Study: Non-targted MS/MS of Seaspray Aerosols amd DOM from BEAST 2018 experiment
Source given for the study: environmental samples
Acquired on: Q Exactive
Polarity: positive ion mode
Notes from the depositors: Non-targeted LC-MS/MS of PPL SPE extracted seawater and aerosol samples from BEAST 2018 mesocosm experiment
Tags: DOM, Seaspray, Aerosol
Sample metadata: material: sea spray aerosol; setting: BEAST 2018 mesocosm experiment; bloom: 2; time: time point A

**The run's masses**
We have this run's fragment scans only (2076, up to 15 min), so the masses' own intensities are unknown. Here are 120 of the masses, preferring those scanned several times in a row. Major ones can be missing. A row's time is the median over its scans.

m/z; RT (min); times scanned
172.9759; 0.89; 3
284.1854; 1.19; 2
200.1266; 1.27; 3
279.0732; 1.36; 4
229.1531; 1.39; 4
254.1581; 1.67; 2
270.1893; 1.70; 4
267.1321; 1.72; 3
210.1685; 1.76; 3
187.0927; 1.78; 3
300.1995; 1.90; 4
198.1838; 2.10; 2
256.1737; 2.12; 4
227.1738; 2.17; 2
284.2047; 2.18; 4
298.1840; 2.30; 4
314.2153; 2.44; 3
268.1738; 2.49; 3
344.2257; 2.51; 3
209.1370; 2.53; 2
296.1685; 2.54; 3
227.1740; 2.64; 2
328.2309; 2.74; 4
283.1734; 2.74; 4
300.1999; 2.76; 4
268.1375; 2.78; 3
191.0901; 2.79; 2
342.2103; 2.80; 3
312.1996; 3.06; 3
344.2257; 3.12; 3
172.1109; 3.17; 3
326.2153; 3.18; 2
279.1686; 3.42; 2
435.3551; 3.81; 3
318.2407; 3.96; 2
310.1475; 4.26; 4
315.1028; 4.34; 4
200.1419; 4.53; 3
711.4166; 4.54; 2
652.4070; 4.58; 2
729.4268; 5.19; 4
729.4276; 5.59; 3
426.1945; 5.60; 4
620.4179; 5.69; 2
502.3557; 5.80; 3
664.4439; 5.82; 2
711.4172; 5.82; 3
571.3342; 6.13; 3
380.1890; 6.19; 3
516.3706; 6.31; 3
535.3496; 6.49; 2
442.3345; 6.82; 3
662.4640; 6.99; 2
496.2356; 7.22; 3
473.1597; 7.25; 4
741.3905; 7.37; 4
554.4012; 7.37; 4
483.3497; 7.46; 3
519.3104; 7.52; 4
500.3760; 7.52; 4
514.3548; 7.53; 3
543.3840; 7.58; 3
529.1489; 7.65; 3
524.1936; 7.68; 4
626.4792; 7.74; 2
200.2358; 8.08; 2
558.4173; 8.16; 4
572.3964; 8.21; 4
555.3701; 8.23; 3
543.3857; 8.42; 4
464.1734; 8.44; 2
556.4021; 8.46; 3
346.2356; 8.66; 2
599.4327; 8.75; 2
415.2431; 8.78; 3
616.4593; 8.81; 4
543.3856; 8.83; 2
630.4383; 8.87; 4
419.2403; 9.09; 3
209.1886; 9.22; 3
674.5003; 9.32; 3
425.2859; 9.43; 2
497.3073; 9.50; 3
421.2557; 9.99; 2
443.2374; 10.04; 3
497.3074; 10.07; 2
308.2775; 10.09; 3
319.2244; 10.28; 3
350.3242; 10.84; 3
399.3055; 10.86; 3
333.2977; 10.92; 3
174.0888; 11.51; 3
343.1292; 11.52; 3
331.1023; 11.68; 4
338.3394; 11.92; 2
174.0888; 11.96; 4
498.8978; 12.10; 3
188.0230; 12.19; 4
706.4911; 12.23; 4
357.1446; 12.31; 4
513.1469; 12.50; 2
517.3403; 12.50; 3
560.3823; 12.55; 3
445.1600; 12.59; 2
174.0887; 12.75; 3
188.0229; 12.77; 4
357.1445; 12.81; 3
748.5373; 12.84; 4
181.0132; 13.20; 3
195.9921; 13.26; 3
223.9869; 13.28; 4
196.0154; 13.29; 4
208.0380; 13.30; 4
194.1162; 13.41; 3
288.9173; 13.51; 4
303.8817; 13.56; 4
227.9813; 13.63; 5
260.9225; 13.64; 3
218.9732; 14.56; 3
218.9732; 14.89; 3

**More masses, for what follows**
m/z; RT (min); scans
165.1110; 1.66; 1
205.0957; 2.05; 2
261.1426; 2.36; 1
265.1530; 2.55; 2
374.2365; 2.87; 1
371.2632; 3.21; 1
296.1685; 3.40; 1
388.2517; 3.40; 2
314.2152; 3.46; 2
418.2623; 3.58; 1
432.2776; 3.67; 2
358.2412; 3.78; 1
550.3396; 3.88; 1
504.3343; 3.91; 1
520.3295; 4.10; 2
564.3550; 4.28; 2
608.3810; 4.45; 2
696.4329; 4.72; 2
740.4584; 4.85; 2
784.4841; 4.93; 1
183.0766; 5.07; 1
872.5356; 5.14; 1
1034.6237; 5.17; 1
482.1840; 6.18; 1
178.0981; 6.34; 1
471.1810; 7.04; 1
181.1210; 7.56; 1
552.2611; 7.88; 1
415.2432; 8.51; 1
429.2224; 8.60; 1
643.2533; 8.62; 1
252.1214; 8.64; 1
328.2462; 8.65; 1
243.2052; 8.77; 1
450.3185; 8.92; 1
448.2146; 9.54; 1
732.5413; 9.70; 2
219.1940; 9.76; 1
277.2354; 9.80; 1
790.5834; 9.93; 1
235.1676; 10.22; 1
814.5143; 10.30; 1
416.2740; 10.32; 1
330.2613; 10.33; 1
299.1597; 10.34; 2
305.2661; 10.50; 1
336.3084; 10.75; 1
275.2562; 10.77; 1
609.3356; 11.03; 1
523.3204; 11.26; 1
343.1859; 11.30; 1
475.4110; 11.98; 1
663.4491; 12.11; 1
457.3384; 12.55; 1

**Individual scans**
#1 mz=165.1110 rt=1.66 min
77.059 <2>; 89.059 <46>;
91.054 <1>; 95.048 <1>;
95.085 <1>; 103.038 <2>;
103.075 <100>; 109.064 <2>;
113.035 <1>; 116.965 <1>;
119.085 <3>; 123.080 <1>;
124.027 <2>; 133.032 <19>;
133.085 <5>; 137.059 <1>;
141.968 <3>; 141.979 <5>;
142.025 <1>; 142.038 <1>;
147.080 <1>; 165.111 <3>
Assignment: Likely Triethylene glycol monomethyl ether, COCCOCCOCCO (C7H16O4, [M+H]+).
Ranked candidates for C7H16O4 [M+H]+: Triethylene glycol monomethyl ether, COCCOCCOCCO, p=71%; not listed, p=29%
Annotated peaks: 89.059 C4H9O2+; 103.075 C5H11O2+; 133.085 C6H13O3+; 165.111 C7H17O4+ precursor

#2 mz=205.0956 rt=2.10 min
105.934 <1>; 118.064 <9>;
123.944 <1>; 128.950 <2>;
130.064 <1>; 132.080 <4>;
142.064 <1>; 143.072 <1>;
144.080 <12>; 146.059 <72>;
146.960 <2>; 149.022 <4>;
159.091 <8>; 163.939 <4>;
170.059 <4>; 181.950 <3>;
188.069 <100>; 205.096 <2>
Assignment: C11H12N2O2, seen as [M+H]+. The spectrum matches Tryptophan, NC(Cc1c[nH]c2ccccc12)C(=O)O (MSI level 2). Could also be O=C(O)CNCc1c[nH]c2ccccc12. Belongs to Indoles and derivatives.
Annotated peaks: 118.064 C8H8N+; 130.064 C9H8N+; 132.080 C9H10N+; 142.064 C10H8N+; 144.080 C10H10N+; 146.059 C9H8NO+; 159.091 C10H11N2+; 170.059 C11H8NO+; 188.069 C11H10NO2+; 205.096 C11H13N2O2+ precursor

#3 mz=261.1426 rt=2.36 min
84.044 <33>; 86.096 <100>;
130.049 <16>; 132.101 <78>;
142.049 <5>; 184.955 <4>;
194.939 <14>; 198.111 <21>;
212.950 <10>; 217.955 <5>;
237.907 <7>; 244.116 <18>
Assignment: Putatively gamma-Glutamylleucine (C11H20N2O5, [M+H]+): CC(C)CC(NC(=O)CCC(N)C(=O)O)C(=O)O Regioisomers cannot be ruled out by MS2. Class: Organic acids and derivatives / Carboxylic acids and derivatives.
Annotated peaks: 84.044 C4H6NO+; 86.096 C5H12N+; 130.049 C5H8NO3+; 132.101 C6H14NO2+; 142.049 C6H8NO3+; 198.111 C10H16NO3+; 244.116 C11H18NO5+

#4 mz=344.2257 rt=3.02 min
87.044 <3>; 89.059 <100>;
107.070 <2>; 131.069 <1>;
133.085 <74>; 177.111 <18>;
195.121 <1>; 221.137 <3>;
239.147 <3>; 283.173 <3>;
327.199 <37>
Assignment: heptaethylene glycol, OCCOCCOCCOCCOCCOCCOCCO; C14H30O8, [M+NH4]+. No standard was run. Class: Organooxygen compounds.
Ranked candidates for C14H30O8 [M+NH4]+: heptaethylene glycol, OCCOCCOCCOCCOCCOCCOCCO, p=96%; not listed, p=4%
Annotated peaks: 89.059 C4H9O2+; 133.085 C6H13O3+; 177.111 C8H17O4+; 327.199 C14H31O8+

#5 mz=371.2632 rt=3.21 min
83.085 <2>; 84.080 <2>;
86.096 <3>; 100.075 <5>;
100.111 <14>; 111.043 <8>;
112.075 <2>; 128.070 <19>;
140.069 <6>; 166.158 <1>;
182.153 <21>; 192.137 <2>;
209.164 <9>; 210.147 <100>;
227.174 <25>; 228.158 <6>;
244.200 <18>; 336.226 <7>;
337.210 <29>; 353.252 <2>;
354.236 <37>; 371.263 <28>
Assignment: Likely N'-[6-[(6-amino-6-oxohexanoyl)amino]hexyl]hexanediamide, NC(=O)CCCCC(=O)NCCCCCCNC(=O)CCCCC(N)=O (C18H34N4O4, [M+H]+).
Ranked candidates for C18H34N4O4 [M+H]+: N'-[6-[(6-amino-6-oxohexanoyl)amino]hexyl]hexanediamide, NC(=O)CCCCC(=O)NCCCCCCNC(=O)CCCCC(N)=O, p=76%; not listed, p=24%
Annotated peaks: 100.075 C5H10NO+; 100.111 C6H14N+; 111.043 C6H7O2+; 128.070 C6H10NO2+; 140.069 C7H10NO2+; 182.153 C11H20NO+; 209.164 C12H21N2O+; 210.147 C12H20NO2+; 227.174 C12H23N2O2+; 228.158 C12H22NO3+; 244.200 C12H26N3O2+; 336.226 C18H30N3O3+; 354.236 C18H32N3O4+; 371.263 C18H35N4O4+ precursor

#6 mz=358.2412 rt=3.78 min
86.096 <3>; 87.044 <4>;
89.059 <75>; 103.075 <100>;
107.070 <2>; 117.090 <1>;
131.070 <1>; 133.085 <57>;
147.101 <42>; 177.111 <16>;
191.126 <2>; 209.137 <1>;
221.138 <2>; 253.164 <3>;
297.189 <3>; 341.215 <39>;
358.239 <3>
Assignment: Likely COCCOCCOCCOCCOCCOCCOCCO (C15H32O8, [M+NH4]+). Class: Organooxygen compounds.
Ranked candidates for C15H32O8 [M+NH4]+: COCCOCCOCCOCCOCCOCCOCCO, p=76%; not listed, p=24%
Annotated peaks: 89.059 C4H9O2+; 103.075 C5H11O2+; 133.085 C6H13O3+; 147.101 C7H15O3+; 177.111 C8H17O4+; 341.215 C15H33O8+; 358.239 C15H36NO8+ precursor

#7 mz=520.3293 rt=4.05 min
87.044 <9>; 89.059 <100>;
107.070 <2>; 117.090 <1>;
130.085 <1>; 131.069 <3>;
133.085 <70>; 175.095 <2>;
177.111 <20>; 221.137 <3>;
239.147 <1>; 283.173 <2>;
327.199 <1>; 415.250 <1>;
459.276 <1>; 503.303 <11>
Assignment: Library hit: undecaethylene glycol; C22H46O12; [M+NH4]+; OCCOCCOCCOCCOCCOCCOCCOCCOCCOCCOCCO. Belongs to Organic oxygen compounds / Organooxygen compounds.
Annotated peaks: 87.044 C4H7O2+; 89.059 C4H9O2+; 131.069 C6H11O3+; 133.085 C6H13O3+; 175.095 C8H15O4+; 177.111 C8H17O4+; 221.137 C10H21O5+; 503.303 C22H47O12+

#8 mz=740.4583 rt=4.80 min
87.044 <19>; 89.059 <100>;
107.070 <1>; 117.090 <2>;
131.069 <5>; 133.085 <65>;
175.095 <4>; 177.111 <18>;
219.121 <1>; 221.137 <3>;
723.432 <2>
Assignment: Likely HO-PEG16-OH, OCCOCCOCCOCCOCCOCCOCCOCCOCCOCCOCCOCCOCCOCCOCCOCCO (C32H66O17, [M+NH4]+). Class: Organooxygen compounds.
Ranked candidates for C32H66O17 [M+NH4]+: HO-PEG16-OH, OCCOCCOCCOCCOCCOCCOCCOCCOCCOCCOCCOCCOCCOCCOCCOCCO, p=84%; not listed, p=16%
Annotated peaks: 87.044 C4H7O2+; 89.059 C4H9O2+; 131.069 C6H11O3+; 133.085 C6H13O3+; 177.111 C8H17O4+

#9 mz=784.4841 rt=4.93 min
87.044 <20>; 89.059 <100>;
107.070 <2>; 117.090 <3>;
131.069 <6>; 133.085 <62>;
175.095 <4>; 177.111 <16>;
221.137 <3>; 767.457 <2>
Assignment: Likely HO-PEG17-OH, OCCOCCOCCOCCOCCOCCOCCOCCOCCOCCOCCOCCOCCOCCOCCOCCOCCO (C34H70O18, [M+NH4]+). Class: Organooxygen compounds.
Ranked candidates for C34H70O18 [M+NH4]+: HO-PEG17-OH, OCCOCCOCCOCCOCCOCCOCCOCCOCCOCCOCCOCCOCCOCCOCCOCCOCCO, p=87%; not listed, p=13%
Annotated peaks: 87.044 C4H7O2+; 89.059 C4H9O2+; 131.069 C6H11O3+; 133.085 C6H13O3+; 177.111 C8H17O4+

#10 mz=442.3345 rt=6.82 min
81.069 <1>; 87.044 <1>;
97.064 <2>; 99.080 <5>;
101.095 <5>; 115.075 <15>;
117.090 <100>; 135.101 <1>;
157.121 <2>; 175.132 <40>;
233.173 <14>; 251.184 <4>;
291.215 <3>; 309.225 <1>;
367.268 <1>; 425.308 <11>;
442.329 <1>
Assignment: Likely PPG (7), CC(O)COC(C)COC(C)COC(C)COC(C)COC(C)COC(C)CO (C21H44O8, [M+NH4]+). Class: Organooxygen compounds.
Ranked candidates for C21H44O8 [M+NH4]+: PPG (7), CC(O)COC(C)COC(C)COC(C)COC(C)COC(C)COC(C)CO, p=76%; CC(O)COCC(C)OCC(C)OCC(C)OCC(C)OCC(C)OCC(C)O, p=4%; not listed, p=20%
Annotated peaks: 99.080 C6H11O+; 101.095 C6H13O+; 115.075 C6H11O2+; 117.090 C6H13O2+; 175.132 C9H19O3+; 233.173 C12H25O4+; 251.184 C12H27O5+; 425.308 C21H45O8+; 442.329 C21H48NO8+ precursor

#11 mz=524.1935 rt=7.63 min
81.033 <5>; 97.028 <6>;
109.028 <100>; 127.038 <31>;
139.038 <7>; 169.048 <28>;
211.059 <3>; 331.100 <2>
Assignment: [M+NH4]+ of C21H30O14; a weak lead is CC(=O)OCC(COC(C)=O)OC1OC(COC(C)=O)C(OC(C)=O)C(OC(C)=O)C1OC(C)=O or something close to it. Class: Carboxylic acids and derivatives.
Ranked candidates for C21H30O14 [M+NH4]+: CC(=O)OCC(COC(C)=O)OC1OC(COC(C)=O)C(OC(C)=O)C(OC(C)=O)C1OC(C)=O, p=24%; CC(=O)OCC(COC1OC(COC(C)=O)C(OC(C)=O)C(OC(C)=O)C1OC(C)=O)OC(C)=O, p=12%; not listed, p=64%
Annotated peaks: 81.033 C5H5O+; 97.028 C5H5O2+; 109.028 C6H5O2+; 127.038 C6H7O3+; 139.038 C7H7O3+; 169.048 C8H9O4+

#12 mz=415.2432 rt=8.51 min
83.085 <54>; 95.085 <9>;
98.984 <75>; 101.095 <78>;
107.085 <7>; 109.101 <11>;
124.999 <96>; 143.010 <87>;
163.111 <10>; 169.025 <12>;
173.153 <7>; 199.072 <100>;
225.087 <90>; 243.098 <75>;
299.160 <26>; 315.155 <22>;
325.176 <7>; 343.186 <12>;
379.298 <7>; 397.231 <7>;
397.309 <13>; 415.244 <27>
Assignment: Likely bis(2-butoxyethyl) 2-(3-hydroxybutoxy)ethyl phosphate, CCCCOCCOP(=O)(OCCOCCCC)OCCOCCC(C)O or a close isomer (C18H39O8P, [M+H]+). Class: Organic phosphoric acids and derivatives.
Annotated peaks: 83.085 C6H11+; 95.085 C7H11+; 98.984 H4O4P+; 101.095 C6H13O+; 107.085 C8H11+; 109.101 C8H13+; 124.999 C2H6O4P+; 143.010 C2H8O5P+; 163.111 C11H15O+; 169.025 C4H10O5P+; 173.153 C10H21O2+; 199.072 C6H16O5P+; 225.087 C8H18O5P+; 243.098 C8H20O6P+; 299.160 C12H28O6P+; 315.155 C12H28O7P+; 325.176 C14H30O6P+; 343.186 C14H32O7P+; 397.231 C18H38O7P+; 415.244 C18H40O8P+ precursor

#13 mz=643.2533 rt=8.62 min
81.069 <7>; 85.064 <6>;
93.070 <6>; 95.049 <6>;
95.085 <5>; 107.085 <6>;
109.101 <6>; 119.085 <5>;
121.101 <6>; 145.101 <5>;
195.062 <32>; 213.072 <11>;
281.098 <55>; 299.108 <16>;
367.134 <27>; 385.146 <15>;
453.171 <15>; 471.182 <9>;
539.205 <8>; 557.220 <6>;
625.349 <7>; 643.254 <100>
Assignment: Likely CC(O)CC(=O)OC(C)CC(=O)OC(C)CC(=O)OC(C)CC(=O)OC(C)CC(=O)OC(C)CC(=O)OC(C)CC(=O)O (C28H44O15, [M+Na]+). Class: Carboxylic acids and derivatives.
Ranked candidates for C28H44O15 [M+Na]+: CC(O)CC(=O)OC(C)CC(=O)OC(C)CC(=O)OC(C)CC(=O)OC(C)CC(=O)OC(C)CC(=O)OC(C)CC(=O)O, p=74%; not listed, p=26%
Annotated peaks: 81.069 C6H9+; 85.064 C5H9O+; 93.070 C7H9+; 95.049 C6H7O+; 95.085 C7H11+; 107.085 C8H11+; 109.101 C8H13+; 119.085 C9H11+; 121.101 C9H13+; 145.101 C11H13+; 195.062 C8H12NaO4+; 213.072 C8H14NaO5+; 281.098 C12H18NaO6+; 299.108 C12H20NaO7+; 367.134 C16H24NaO8+; 385.146 C18H25O9+; 453.171 C20H30NaO10+; 471.182 C22H31O11+; 539.205 C24H36NaO12+; 557.220 C26H37O13+; 643.254 C28H44NaO15+ precursor

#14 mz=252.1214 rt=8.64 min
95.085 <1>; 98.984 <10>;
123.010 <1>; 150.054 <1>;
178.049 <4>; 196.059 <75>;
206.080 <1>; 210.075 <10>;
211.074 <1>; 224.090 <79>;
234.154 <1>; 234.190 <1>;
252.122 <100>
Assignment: Likely CCOC(=O)c1cc(C(=O)OCC)c(C)nc1C (C13H17NO4, [M+H]+). Class: Pyridines and derivatives.
Ranked candidates for C13H17NO4 [M+H]+: CCOC(=O)c1cc(C(=O)OCC)c(C)nc1C, p=73%; diethyl 2-ethylpyridine-3,5-dicarboxylate, CCOC(=O)c1cnc(CC)c(C(=O)OCC)c1, p=8%; not listed, p=19%
Annotated peaks: 178.049 C9H8NO3+; 196.059 C9H10NO4+; 210.075 C10H12NO4+; 224.090 C11H14NO4+; 252.122 C13H18NO4+ precursor

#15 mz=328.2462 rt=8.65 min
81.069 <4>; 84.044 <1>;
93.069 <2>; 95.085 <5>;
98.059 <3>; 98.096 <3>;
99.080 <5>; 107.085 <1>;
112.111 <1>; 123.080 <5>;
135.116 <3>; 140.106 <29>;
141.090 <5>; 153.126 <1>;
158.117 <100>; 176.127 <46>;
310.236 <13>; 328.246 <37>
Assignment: Level 2: C18H33NO4 | [M+H]+ | CC(C)CC1NC(=O)CCCCCCCC(C)OC(=O)CC1O Isomers are not excluded.
Annotated peaks: 107.085 C8H11+; 112.111 C7H14N+; 123.080 C8H11O+; 135.116 C10H15+; 140.106 C8H14NO+; 158.117 C8H16NO2+; 176.127 C8H18NO3+; 310.236 C18H32NO3+; 328.246 C18H34NO4+ precursor

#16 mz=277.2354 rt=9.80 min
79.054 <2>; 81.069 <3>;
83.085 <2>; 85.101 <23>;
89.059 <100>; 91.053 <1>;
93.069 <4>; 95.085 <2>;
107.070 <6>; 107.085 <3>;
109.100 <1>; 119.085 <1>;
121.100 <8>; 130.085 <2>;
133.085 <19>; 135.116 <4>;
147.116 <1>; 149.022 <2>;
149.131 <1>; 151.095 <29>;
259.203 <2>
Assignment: Likely 2-[2-(2-nonoxyethoxy)ethoxy]ethanol, CCCCCCCCCOCCOCCOCCO (C15H32O4, [M+H]+). Class: Organooxygen compounds.
Ranked candidates for C15H32O4 [M+H]+: 2-[2-(2-nonoxyethoxy)ethoxy]ethanol, CCCCCCCCCOCCOCCOCCO, p=73%; 2-[2-[2-(2-methyloctoxy)ethoxy]ethoxy]ethanol, CCCCCCC(C)COCCOCCOCCO, p=3%; not listed, p=24%
Annotated peaks: 85.101 C6H13+; 107.070 C4H11O3+; 121.100 C9H13+; 135.116 C10H15+; 151.095 C6H15O4+

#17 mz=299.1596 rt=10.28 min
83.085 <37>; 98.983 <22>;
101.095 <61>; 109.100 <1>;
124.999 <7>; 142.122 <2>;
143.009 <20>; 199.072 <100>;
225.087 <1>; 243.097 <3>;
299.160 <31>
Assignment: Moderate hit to Bis(2-butoxyethyl) hydrogen phosphate, CCCCOCCOP(=O)(O)OCCOCCCC; C12H27O6P as [M+H]+. The formula is firmer than the structure.
Annotated peaks: 83.085 C6H11+; 98.983 H4O4P+; 101.095 C6H13O+; 143.009 C2H8O5P+; 199.072 C6H16O5P+; 243.097 C8H20O6P+; 299.160 C12H28O6P+ precursor

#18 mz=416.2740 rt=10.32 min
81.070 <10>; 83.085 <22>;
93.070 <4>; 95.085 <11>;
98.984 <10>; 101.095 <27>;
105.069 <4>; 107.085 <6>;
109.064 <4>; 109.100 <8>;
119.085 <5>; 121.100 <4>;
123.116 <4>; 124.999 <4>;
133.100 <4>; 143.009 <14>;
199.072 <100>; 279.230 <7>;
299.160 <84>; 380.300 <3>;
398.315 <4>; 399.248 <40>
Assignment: Likely Tri(butoxyethyl)phosphate, CCCCOCCOP(=O)(OCCOCCCC)OCCOCCCC or a close isomer (C18H39O7P, [M+NH4]+).
Ranked candidates for C18H39O7P [M+NH4]+: Tri(butoxyethyl)phosphate, CCCCOCCOP(=O)(OCCOCCCC)OCCOCCCC, p=41%; tris[2-(2-methylpropoxy)ethyl] phosphate, CC(C)COCCOP(=O)(OCCOCC(C)C)OCCOCC(C)C, p=5%; not listed, p=54%
Annotated peaks: 81.070 C6H9+; 83.085 C6H11+; 93.070 C7H9+; 95.085 C7H11+; 98.984 H4O4P+; 101.095 C6H13O+; 107.085 C8H11+; 109.064 C7H9O+; 109.100 C8H13+; 119.085 C9H11+; 121.100 C9H13+; 123.116 C9H15+; 133.100 C10H13+; 143.009 C2H8O5P+; 199.072 C6H16O5P+; 299.160 C12H28O6P+; 399.248 C18H40O7P+

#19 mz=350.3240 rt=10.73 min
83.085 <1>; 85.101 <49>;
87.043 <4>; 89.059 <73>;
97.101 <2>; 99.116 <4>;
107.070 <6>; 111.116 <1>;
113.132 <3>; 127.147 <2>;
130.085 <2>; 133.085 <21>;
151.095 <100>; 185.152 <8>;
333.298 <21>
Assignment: [M+NH4]+ of C19H40O4; a weak lead is 2-[2-(2-tridecoxyethoxy)ethoxy]ethanol, CCCCCCCCCCCCCOCCOCCOCCO or something close to it. Class: Organooxygen compounds.
Annotated peaks: 85.101 C6H13+; 87.043 C4H7O2+; 99.116 C7H15+; 107.070 C4H11O3+; 151.095 C6H15O4+; 185.152 C11H21O2+; 333.298 C19H41O4+

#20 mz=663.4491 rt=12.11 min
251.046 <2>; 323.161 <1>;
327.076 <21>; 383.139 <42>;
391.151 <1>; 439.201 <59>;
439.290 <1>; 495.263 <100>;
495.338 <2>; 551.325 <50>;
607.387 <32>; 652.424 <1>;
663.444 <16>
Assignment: Neutral formula C42H63O4P ([M+H]+); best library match Tris(2,4-di-tert-butylphenyl)phosphate, SMILES CC(C)(C)c1ccc(OP(=O)(Oc2ccc(C(C)(C)C)cc2C(C)(C)C)Oc2ccc(C(C)(C)C)cc2C(C)(C)C)c(C(C)(C)C)c1. Belongs to Organic phosphoric acids and derivatives.
Annotated peaks: 383.139 C22H24O4P+; 439.201 C26H32O4P+; 495.263 C30H40O4P+; 551.325 C34H48O4P+; 607.387 C38H56O4P+; 663.444 C42H64O4P+ precursor

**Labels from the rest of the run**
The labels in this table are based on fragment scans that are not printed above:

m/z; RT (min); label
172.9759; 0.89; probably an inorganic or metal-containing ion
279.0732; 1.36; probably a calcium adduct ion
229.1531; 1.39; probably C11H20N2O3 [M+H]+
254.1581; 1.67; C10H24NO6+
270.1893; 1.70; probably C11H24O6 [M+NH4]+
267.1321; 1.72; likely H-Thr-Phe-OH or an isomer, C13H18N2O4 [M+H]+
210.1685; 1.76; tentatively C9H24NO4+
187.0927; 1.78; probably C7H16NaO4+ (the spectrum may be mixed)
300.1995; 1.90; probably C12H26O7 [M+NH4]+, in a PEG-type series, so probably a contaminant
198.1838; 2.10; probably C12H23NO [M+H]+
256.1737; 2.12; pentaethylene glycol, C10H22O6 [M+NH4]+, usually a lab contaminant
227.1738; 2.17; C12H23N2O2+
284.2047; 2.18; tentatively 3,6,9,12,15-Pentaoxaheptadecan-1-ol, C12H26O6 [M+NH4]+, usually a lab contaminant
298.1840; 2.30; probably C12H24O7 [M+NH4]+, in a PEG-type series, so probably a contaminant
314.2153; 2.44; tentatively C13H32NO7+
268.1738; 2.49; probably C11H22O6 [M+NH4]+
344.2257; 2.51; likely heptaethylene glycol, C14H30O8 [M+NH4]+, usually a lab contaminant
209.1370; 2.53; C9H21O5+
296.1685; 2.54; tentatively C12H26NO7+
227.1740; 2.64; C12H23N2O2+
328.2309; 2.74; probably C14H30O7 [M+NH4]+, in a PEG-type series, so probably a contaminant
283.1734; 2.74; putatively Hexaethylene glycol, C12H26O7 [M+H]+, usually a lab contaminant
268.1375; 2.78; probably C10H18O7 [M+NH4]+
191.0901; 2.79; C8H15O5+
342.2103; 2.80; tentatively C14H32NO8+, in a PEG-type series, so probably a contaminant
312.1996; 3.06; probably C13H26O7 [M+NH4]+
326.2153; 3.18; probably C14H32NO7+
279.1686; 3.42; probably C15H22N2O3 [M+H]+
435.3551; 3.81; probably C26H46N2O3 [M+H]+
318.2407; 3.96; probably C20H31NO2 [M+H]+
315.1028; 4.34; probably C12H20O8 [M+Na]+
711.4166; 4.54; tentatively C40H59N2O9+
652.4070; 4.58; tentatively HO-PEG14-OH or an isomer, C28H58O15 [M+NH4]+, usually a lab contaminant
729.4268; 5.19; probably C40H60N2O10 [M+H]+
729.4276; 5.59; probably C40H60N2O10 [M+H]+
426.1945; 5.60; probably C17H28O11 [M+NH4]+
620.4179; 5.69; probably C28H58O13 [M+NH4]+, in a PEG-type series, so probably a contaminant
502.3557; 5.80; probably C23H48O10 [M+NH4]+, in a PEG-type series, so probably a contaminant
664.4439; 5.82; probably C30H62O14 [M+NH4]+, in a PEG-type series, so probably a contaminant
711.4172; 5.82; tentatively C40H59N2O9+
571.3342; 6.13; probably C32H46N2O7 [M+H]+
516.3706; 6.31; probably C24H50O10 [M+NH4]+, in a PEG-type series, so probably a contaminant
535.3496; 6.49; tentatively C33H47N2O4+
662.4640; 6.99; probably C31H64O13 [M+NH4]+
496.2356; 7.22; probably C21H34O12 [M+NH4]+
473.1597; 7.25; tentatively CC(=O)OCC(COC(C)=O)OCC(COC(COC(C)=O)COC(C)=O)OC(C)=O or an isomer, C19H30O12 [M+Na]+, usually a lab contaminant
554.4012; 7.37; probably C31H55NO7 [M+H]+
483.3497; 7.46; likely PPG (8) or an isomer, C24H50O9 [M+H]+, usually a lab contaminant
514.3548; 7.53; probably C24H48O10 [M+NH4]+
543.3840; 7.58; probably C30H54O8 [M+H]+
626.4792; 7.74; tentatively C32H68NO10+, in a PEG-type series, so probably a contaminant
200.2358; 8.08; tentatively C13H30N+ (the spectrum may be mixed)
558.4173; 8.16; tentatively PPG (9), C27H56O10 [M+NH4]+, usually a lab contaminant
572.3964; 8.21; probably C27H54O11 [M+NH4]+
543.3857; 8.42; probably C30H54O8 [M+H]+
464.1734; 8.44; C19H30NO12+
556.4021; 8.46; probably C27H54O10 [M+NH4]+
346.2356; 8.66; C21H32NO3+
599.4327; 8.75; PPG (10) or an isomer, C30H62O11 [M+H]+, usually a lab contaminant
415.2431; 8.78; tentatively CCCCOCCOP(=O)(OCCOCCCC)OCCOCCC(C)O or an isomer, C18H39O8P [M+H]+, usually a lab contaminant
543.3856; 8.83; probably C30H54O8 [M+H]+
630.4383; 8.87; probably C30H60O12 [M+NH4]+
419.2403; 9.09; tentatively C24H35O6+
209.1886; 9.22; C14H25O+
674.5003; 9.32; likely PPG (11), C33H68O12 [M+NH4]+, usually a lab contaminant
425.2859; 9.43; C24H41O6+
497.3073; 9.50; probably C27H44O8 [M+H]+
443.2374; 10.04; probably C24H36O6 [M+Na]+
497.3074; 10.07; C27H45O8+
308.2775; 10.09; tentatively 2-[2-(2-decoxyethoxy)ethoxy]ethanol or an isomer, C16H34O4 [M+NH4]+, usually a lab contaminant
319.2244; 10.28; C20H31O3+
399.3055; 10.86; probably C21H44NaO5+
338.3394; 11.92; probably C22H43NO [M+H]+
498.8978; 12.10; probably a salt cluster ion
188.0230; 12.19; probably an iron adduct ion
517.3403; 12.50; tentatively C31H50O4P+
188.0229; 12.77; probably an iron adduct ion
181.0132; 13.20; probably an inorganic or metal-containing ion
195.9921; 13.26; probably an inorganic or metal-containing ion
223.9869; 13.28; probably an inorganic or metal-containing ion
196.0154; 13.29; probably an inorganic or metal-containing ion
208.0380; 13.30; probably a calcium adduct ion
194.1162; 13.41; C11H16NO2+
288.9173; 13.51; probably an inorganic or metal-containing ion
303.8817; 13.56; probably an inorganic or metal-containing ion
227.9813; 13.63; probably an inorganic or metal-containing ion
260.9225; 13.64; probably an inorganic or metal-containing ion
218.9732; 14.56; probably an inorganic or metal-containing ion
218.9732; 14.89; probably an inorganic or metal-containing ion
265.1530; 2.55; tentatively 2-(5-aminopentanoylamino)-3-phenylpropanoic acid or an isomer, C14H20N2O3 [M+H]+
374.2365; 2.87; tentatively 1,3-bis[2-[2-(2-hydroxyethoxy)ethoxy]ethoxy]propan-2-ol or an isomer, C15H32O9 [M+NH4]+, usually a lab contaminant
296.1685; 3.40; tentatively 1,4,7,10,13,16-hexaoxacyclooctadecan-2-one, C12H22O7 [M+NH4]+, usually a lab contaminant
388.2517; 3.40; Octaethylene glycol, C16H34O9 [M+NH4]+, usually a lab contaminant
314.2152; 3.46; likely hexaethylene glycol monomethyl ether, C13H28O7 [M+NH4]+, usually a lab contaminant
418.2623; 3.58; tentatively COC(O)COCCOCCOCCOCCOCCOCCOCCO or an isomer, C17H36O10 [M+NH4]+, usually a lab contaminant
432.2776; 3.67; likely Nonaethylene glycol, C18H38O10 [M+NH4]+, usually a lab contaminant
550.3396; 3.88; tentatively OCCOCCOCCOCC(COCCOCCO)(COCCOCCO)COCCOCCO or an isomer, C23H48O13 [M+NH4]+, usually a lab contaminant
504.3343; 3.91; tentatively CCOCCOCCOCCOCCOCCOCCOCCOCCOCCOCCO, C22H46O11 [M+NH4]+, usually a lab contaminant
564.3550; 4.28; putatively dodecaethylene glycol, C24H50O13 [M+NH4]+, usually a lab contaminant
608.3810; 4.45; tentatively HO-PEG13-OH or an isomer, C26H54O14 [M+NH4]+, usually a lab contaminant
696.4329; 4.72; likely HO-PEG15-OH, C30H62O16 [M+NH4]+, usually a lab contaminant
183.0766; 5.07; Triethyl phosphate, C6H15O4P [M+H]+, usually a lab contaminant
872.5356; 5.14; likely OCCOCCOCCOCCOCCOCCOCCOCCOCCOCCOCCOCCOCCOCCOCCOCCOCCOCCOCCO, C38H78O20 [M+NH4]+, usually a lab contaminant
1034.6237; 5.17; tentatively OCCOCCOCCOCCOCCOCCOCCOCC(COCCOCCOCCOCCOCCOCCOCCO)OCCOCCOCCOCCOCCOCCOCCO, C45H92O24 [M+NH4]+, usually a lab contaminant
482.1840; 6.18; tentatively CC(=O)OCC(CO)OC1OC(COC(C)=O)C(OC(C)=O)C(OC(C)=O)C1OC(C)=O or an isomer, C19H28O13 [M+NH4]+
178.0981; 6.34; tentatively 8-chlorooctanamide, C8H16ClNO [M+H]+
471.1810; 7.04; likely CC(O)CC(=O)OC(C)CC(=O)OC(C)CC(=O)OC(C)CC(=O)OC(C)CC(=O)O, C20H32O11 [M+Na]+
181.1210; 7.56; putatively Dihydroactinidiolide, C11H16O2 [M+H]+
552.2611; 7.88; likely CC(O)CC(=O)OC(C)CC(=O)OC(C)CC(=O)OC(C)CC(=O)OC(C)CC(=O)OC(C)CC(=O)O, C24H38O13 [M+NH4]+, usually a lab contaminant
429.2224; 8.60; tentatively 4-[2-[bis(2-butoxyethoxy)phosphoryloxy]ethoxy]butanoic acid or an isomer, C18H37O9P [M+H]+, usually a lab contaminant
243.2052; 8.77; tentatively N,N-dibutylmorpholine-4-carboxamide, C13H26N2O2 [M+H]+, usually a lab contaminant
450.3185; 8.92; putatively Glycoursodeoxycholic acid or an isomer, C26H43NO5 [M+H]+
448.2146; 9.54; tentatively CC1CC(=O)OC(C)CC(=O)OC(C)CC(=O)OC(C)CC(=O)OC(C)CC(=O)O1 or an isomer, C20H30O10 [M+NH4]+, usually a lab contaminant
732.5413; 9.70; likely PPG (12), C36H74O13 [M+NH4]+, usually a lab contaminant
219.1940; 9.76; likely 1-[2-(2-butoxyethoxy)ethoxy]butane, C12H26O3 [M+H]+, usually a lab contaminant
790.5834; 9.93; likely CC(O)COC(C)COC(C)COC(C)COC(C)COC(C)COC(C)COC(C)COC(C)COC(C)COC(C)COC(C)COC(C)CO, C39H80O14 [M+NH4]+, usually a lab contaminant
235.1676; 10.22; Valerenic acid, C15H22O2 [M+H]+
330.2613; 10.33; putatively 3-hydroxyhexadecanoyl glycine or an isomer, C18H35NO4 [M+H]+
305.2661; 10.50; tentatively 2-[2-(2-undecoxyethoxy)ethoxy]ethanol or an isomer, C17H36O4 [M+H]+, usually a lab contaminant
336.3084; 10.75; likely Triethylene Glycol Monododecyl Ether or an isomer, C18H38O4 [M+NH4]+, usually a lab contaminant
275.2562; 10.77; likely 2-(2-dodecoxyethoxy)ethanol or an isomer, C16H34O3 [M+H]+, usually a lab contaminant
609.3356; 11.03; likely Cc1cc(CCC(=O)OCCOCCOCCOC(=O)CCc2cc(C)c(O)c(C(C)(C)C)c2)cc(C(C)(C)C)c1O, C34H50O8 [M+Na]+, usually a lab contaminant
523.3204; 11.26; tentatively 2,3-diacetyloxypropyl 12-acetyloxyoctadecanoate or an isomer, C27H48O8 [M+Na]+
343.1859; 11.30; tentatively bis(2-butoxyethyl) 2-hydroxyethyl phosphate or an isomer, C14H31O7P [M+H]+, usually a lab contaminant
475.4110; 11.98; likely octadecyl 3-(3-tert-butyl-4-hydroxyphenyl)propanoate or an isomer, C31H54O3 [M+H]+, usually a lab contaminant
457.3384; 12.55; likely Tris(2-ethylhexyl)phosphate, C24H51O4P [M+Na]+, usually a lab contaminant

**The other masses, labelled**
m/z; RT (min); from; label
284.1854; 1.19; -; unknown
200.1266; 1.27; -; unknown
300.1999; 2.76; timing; probably [M+NH4]+ of the molecule that gives 283.1734 (putatively Hexaethylene glycol), usually a lab contaminant
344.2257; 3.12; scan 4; heptaethylene glycol, C14H30O8 [M+NH4]+, usually a lab contaminant
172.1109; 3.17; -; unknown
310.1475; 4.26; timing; probably [M+NH4]+ of the molecule that gives 315.1028 (C12H20O8)
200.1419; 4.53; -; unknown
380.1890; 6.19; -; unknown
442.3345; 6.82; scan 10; likely PPG (7), C21H44O8 [M+NH4]+, usually a lab contaminant
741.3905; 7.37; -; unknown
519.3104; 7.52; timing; probably [M+Na]+ of the molecule that gives 514.3548 (C24H48O10)
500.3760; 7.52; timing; probably [M+NH4]+ of the molecule that gives 483.3497 (likely PPG (8) or an isomer), usually a lab contaminant
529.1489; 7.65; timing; probably [M+Na]+ of the molecule that gives 524.1936 (C21H30O14)
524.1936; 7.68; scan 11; tentatively CC(=O)OCC(COC(C)=O)OC1OC(COC(C)=O)C(OC(C)=O)C(OC(C)=O)C1OC(C)=O or an isomer, C21H30O14 [M+NH4]+
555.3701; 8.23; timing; probably [M+H]+ of the molecule that gives 572.3964 (C27H54O11)
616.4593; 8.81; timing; probably [M+NH4]+ of the molecule that gives 599.4327 (PPG (10) or an isomer), usually a lab contaminant
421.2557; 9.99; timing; probably [M+H]+ of the molecule that gives 443.2374 (C24H36O6)
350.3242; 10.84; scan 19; tentatively 2-[2-(2-tridecoxyethoxy)ethoxy]ethanol or an isomer, C19H40O4 [M+NH4]+, usually a lab contaminant
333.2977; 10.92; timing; probably [M+H]+ of the molecule that gives 350.3242 (tentatively 2-[2-(2-tridecoxyethoxy)ethoxy]ethanol or an isomer), usually a lab contaminant
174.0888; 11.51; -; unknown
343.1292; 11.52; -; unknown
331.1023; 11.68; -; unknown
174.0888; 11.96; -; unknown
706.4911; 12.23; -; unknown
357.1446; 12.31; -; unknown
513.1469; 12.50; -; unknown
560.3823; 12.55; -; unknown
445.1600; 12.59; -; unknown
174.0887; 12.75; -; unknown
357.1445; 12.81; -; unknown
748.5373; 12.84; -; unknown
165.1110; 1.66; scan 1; likely Triethylene glycol monomethyl ether, C7H16O4 [M+H]+, usually a lab contaminant
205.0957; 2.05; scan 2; putatively Tryptophan or an isomer, C11H12N2O2 [M+H]+
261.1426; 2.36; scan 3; putatively gamma-Glutamylleucine or an isomer, C11H20N2O5 [M+H]+
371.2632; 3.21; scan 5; likely N'-[6-[(6-amino-6-oxohexanoyl)amino]hexyl]hexanediamide, C18H34N4O4 [M+H]+, usually a lab contaminant
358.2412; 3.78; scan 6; likely COCCOCCOCCOCCOCCOCCOCCO, C15H32O8 [M+NH4]+, usually a lab contaminant
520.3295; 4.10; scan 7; putatively undecaethylene glycol, C22H46O12 [M+NH4]+, usually a lab contaminant
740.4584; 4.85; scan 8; likely HO-PEG16-OH, C32H66O17 [M+NH4]+, usually a lab contaminant
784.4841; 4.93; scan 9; likely HO-PEG17-OH, C34H70O18 [M+NH4]+, usually a lab contaminant
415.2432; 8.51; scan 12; likely bis(2-butoxyethyl) 2-(3-hydroxybutoxy)ethyl phosphate or an isomer, C18H39O8P [M+H]+, usually a lab contaminant
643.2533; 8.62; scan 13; likely CC(O)CC(=O)OC(C)CC(=O)OC(C)CC(=O)OC(C)CC(=O)OC(C)CC(=O)OC(C)CC(=O)OC(C)CC(=O)O, C28H44O15 [M+Na]+, usually a lab contaminant
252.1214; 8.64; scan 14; likely CCOC(=O)c1cc(C(=O)OCC)c(C)nc1C, C13H17NO4 [M+H]+
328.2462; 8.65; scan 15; putatively CC(C)CC1NC(=O)CCCCCCCC(C)OC(=O)CC1O, C18H33NO4 [M+H]+
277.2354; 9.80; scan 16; likely 2-[2-(2-nonoxyethoxy)ethoxy]ethanol, C15H32O4 [M+H]+, usually a lab contaminant
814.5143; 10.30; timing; probably [2M+NH4]+ of the molecule that gives 416.2740 (likely Tri(butoxyethyl)phosphate or an isomer), usually a lab contaminant
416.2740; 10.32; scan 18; likely Tri(butoxyethyl)phosphate or an isomer, C18H39O7P [M+NH4]+, usually a lab contaminant
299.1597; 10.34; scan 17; tentatively Bis(2-butoxyethyl) hydrogen phosphate or an isomer, C12H27O6P [M+H]+, usually a lab contaminant
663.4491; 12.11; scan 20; putatively Tris(2,4-di-tert-butylphenyl)phosphate, C42H63O4P [M+H]+, usually a lab contaminant

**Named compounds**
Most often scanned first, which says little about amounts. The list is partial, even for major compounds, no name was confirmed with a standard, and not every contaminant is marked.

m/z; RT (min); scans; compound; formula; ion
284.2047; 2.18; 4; tentatively 3,6,9,12,15-Pentaoxaheptadecan-1-ol, usually a lab contaminant; C12H26O6; [M+NH4]+
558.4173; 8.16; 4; tentatively PPG (9), usually a lab contaminant; C27H56O10; [M+NH4]+
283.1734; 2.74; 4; putatively Hexaethylene glycol, usually a lab contaminant; C12H26O7; [M+H]+
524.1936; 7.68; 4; tentatively CC(=O)OCC(COC(C)=O)OC1OC(COC(C)=O)C(OC(C)=O)C(OC(C)=O)C1OC(C)=O or an isomer; C21H30O14; [M+NH4]+
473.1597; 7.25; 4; tentatively CC(=O)OCC(COC(C)=O)OCC(COC(COC(C)=O)COC(C)=O)OC(C)=O or an isomer, usually a lab contaminant; C19H30O12; [M+Na]+
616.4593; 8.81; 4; PPG (10) or an isomer, usually a lab contaminant; C30H62O11; probably [M+NH4]+
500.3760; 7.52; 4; likely PPG (8) or an isomer, usually a lab contaminant; C24H50O9; probably [M+NH4]+
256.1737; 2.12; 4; pentaethylene glycol, usually a lab contaminant; C10H22O6; [M+NH4]+
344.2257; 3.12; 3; heptaethylene glycol, usually a lab contaminant; C14H30O8; [M+NH4]+
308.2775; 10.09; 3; tentatively 2-[2-(2-decoxyethoxy)ethoxy]ethanol or an isomer, usually a lab contaminant; C16H34O4; [M+NH4]+
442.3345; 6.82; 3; likely PPG (7), usually a lab contaminant; C21H44O8; [M+NH4]+
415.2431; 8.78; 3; tentatively CCCCOCCOP(=O)(OCCOCCCC)OCCOCCC(C)O or an isomer, usually a lab contaminant; C18H39O8P; [M+H]+
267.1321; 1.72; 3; likely H-Thr-Phe-OH or an isomer; C13H18N2O4; [M+H]+
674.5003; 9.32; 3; likely PPG (11), usually a lab contaminant; C33H68O12; [M+NH4]+
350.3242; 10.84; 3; tentatively 2-[2-(2-tridecoxyethoxy)ethoxy]ethanol or an isomer, usually a lab contaminant; C19H40O4; [M+NH4]+
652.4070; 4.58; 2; tentatively HO-PEG14-OH or an isomer, usually a lab contaminant; C28H58O15; [M+NH4]+
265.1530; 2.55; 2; tentatively 2-(5-aminopentanoylamino)-3-phenylpropanoic acid or an isomer; C14H20N2O3; [M+H]+
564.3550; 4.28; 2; putatively dodecaethylene glycol, usually a lab contaminant; C24H50O13; [M+NH4]+
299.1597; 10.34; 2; tentatively Bis(2-butoxyethyl) hydrogen phosphate or an isomer, usually a lab contaminant; C12H27O6P; [M+H]+
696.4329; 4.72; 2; likely HO-PEG15-OH, usually a lab contaminant; C30H62O16; [M+NH4]+
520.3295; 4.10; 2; putatively undecaethylene glycol, usually a lab contaminant; C22H46O12; [M+NH4]+
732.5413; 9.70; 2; likely PPG (12), usually a lab contaminant; C36H74O13; [M+NH4]+
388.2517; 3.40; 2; Octaethylene glycol, usually a lab contaminant; C16H34O9; [M+NH4]+
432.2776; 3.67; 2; likely Nonaethylene glycol, usually a lab contaminant; C18H38O10; [M+NH4]+
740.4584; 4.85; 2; likely HO-PEG16-OH, usually a lab contaminant; C32H66O17; [M+NH4]+
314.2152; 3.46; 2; likely hexaethylene glycol monomethyl ether, usually a lab contaminant; C13H28O7; [M+NH4]+
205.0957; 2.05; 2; putatively Tryptophan or an isomer; C11H12N2O2; [M+H]+
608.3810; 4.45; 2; tentatively HO-PEG13-OH or an isomer, usually a lab contaminant; C26H54O14; [M+NH4]+
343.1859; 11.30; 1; tentatively bis(2-butoxyethyl) 2-hydroxyethyl phosphate or an isomer, usually a lab contaminant; C14H31O7P; [M+H]+
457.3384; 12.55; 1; likely Tris(2-ethylhexyl)phosphate, usually a lab contaminant; C24H51O4P; [M+Na]+
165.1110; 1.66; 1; likely Triethylene glycol monomethyl ether, usually a lab contaminant; C7H16O4; [M+H]+
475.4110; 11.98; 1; likely octadecyl 3-(3-tert-butyl-4-hydroxyphenyl)propanoate or an isomer, usually a lab contaminant; C31H54O3; [M+H]+
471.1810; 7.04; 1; likely CC(O)CC(=O)OC(C)CC(=O)OC(C)CC(=O)OC(C)CC(=O)OC(C)CC(=O)O; C20H32O11; [M+Na]+
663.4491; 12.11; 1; putatively Tris(2,4-di-tert-butylphenyl)phosphate, usually a lab contaminant; C42H63O4P; [M+H]+
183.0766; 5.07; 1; Triethyl phosphate, usually a lab contaminant; C6H15O4P; [M+H]+
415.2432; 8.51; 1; likely bis(2-butoxyethyl) 2-(3-hydroxybutoxy)ethyl phosphate or an isomer, usually a lab contaminant; C18H39O8P; [M+H]+
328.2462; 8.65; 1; putatively CC(C)CC1NC(=O)CCCCCCCC(C)OC(=O)CC1O; C18H33NO4; [M+H]+
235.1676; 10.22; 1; Valerenic acid; C15H22O2; [M+H]+
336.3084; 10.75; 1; likely Triethylene Glycol Monododecyl Ether or an isomer, usually a lab contaminant; C18H38O4; [M+NH4]+
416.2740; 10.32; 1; likely Tri(butoxyethyl)phosphate or an isomer, usually a lab contaminant; C18H39O7P; [M+NH4]+
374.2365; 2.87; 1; tentatively 1,3-bis[2-[2-(2-hydroxyethoxy)ethoxy]ethoxy]propan-2-ol or an isomer, usually a lab contaminant; C15H32O9; [M+NH4]+
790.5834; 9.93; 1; likely CC(O)COC(C)COC(C)COC(C)COC(C)COC(C)COC(C)COC(C)COC(C)COC(C)COC(C)COC(C)COC(C)CO, usually a lab contaminant; C39H80O14; [M+NH4]+
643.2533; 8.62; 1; likely CC(O)CC(=O)OC(C)CC(=O)OC(C)CC(=O)OC(C)CC(=O)OC(C)CC(=O)OC(C)CC(=O)OC(C)CC(=O)O, usually a lab contaminant; C28H44O15; [M+Na]+
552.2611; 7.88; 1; likely CC(O)CC(=O)OC(C)CC(=O)OC(C)CC(=O)OC(C)CC(=O)OC(C)CC(=O)OC(C)CC(=O)O, usually a lab contaminant; C24H38O13; [M+NH4]+
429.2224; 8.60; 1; tentatively 4-[2-[bis(2-butoxyethoxy)phosphoryloxy]ethoxy]butanoic acid or an isomer, usually a lab contaminant; C18H37O9P; [M+H]+
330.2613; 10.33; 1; putatively 3-hydroxyhexadecanoyl glycine or an isomer; C18H35NO4; [M+H]+
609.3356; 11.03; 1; likely Cc1cc(CCC(=O)OCCOCCOCCOC(=O)CCc2cc(C)c(O)c(C(C)(C)C)c2)cc(C(C)(C)C)c1O, usually a lab contaminant; C34H50O8; [M+Na]+
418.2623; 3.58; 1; tentatively COC(O)COCCOCCOCCOCCOCCOCCOCCO or an isomer, usually a lab contaminant; C17H36O10; [M+NH4]+
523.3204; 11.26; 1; tentatively 2,3-diacetyloxypropyl 12-acetyloxyoctadecanoate or an isomer; C27H48O8; [M+Na]+
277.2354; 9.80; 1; likely 2-[2-(2-nonoxyethoxy)ethoxy]ethanol, usually a lab contaminant; C15H32O4; [M+H]+
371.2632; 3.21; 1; likely N'-[6-[(6-amino-6-oxohexanoyl)amino]hexyl]hexanediamide, usually a lab contaminant; C18H34N4O4; [M+H]+
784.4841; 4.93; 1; likely HO-PEG17-OH, usually a lab contaminant; C34H70O18; [M+NH4]+
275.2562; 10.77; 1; likely 2-(2-dodecoxyethoxy)ethanol or an isomer, usually a lab contaminant; C16H34O3; [M+H]+
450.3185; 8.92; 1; putatively Glycoursodeoxycholic acid or an isomer; C26H43NO5; [M+H]+
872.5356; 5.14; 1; likely OCCOCCOCCOCCOCCOCCOCCOCCOCCOCCOCCOCCOCCOCCOCCOCCOCCOCCOCCO, usually a lab contaminant; C38H78O20; [M+NH4]+
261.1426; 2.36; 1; putatively gamma-Glutamylleucine or an isomer; C11H20N2O5; [M+H]+
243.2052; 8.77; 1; tentatively N,N-dibutylmorpholine-4-carboxamide, usually a lab contaminant; C13H26N2O2; [M+H]+
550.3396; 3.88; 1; tentatively OCCOCCOCCOCC(COCCOCCO)(COCCOCCO)COCCOCCO or an isomer, usually a lab contaminant; C23H48O13; [M+NH4]+
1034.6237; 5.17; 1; tentatively OCCOCCOCCOCCOCCOCCOCCOCC(COCCOCCOCCOCCOCCOCCOCCO)OCCOCCOCCOCCOCCOCCOCCO, usually a lab contaminant; C45H92O24; [M+NH4]+
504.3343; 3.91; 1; tentatively CCOCCOCCOCCOCCOCCOCCOCCOCCOCCOCCO, usually a lab contaminant; C22H46O11; [M+NH4]+
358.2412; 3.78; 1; likely COCCOCCOCCOCCOCCOCCOCCO, usually a lab contaminant; C15H32O8; [M+NH4]+
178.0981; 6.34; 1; tentatively 8-chlorooctanamide; C8H16ClNO; [M+H]+
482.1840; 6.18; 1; tentatively CC(=O)OCC(CO)OC1OC(COC(C)=O)C(OC(C)=O)C(OC(C)=O)C1OC(C)=O or an isomer; C19H28O13; [M+NH4]+
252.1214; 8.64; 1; likely CCOC(=O)c1cc(C(=O)OCC)c(C)nc1C; C13H17NO4; [M+H]+
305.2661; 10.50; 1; tentatively 2-[2-(2-undecoxyethoxy)ethoxy]ethanol or an isomer, usually a lab contaminant; C17H36O4; [M+H]+
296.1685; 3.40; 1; tentatively 1,4,7,10,13,16-hexaoxacyclooctadecan-2-one, usually a lab contaminant; C12H22O7; [M+NH4]+
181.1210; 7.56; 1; putatively Dihydroactinidiolide; C11H16O2; [M+H]+
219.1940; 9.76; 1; likely 1-[2-(2-butoxyethoxy)ethoxy]butane, usually a lab contaminant; C12H26O3; [M+H]+
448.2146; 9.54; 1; tentatively CC1CC(=O)OC(C)CC(=O)OC(C)CC(=O)OC(C)CC(=O)OC(C)CC(=O)O1 or an isomer, usually a lab contaminant; C20H30O10; [M+NH4]+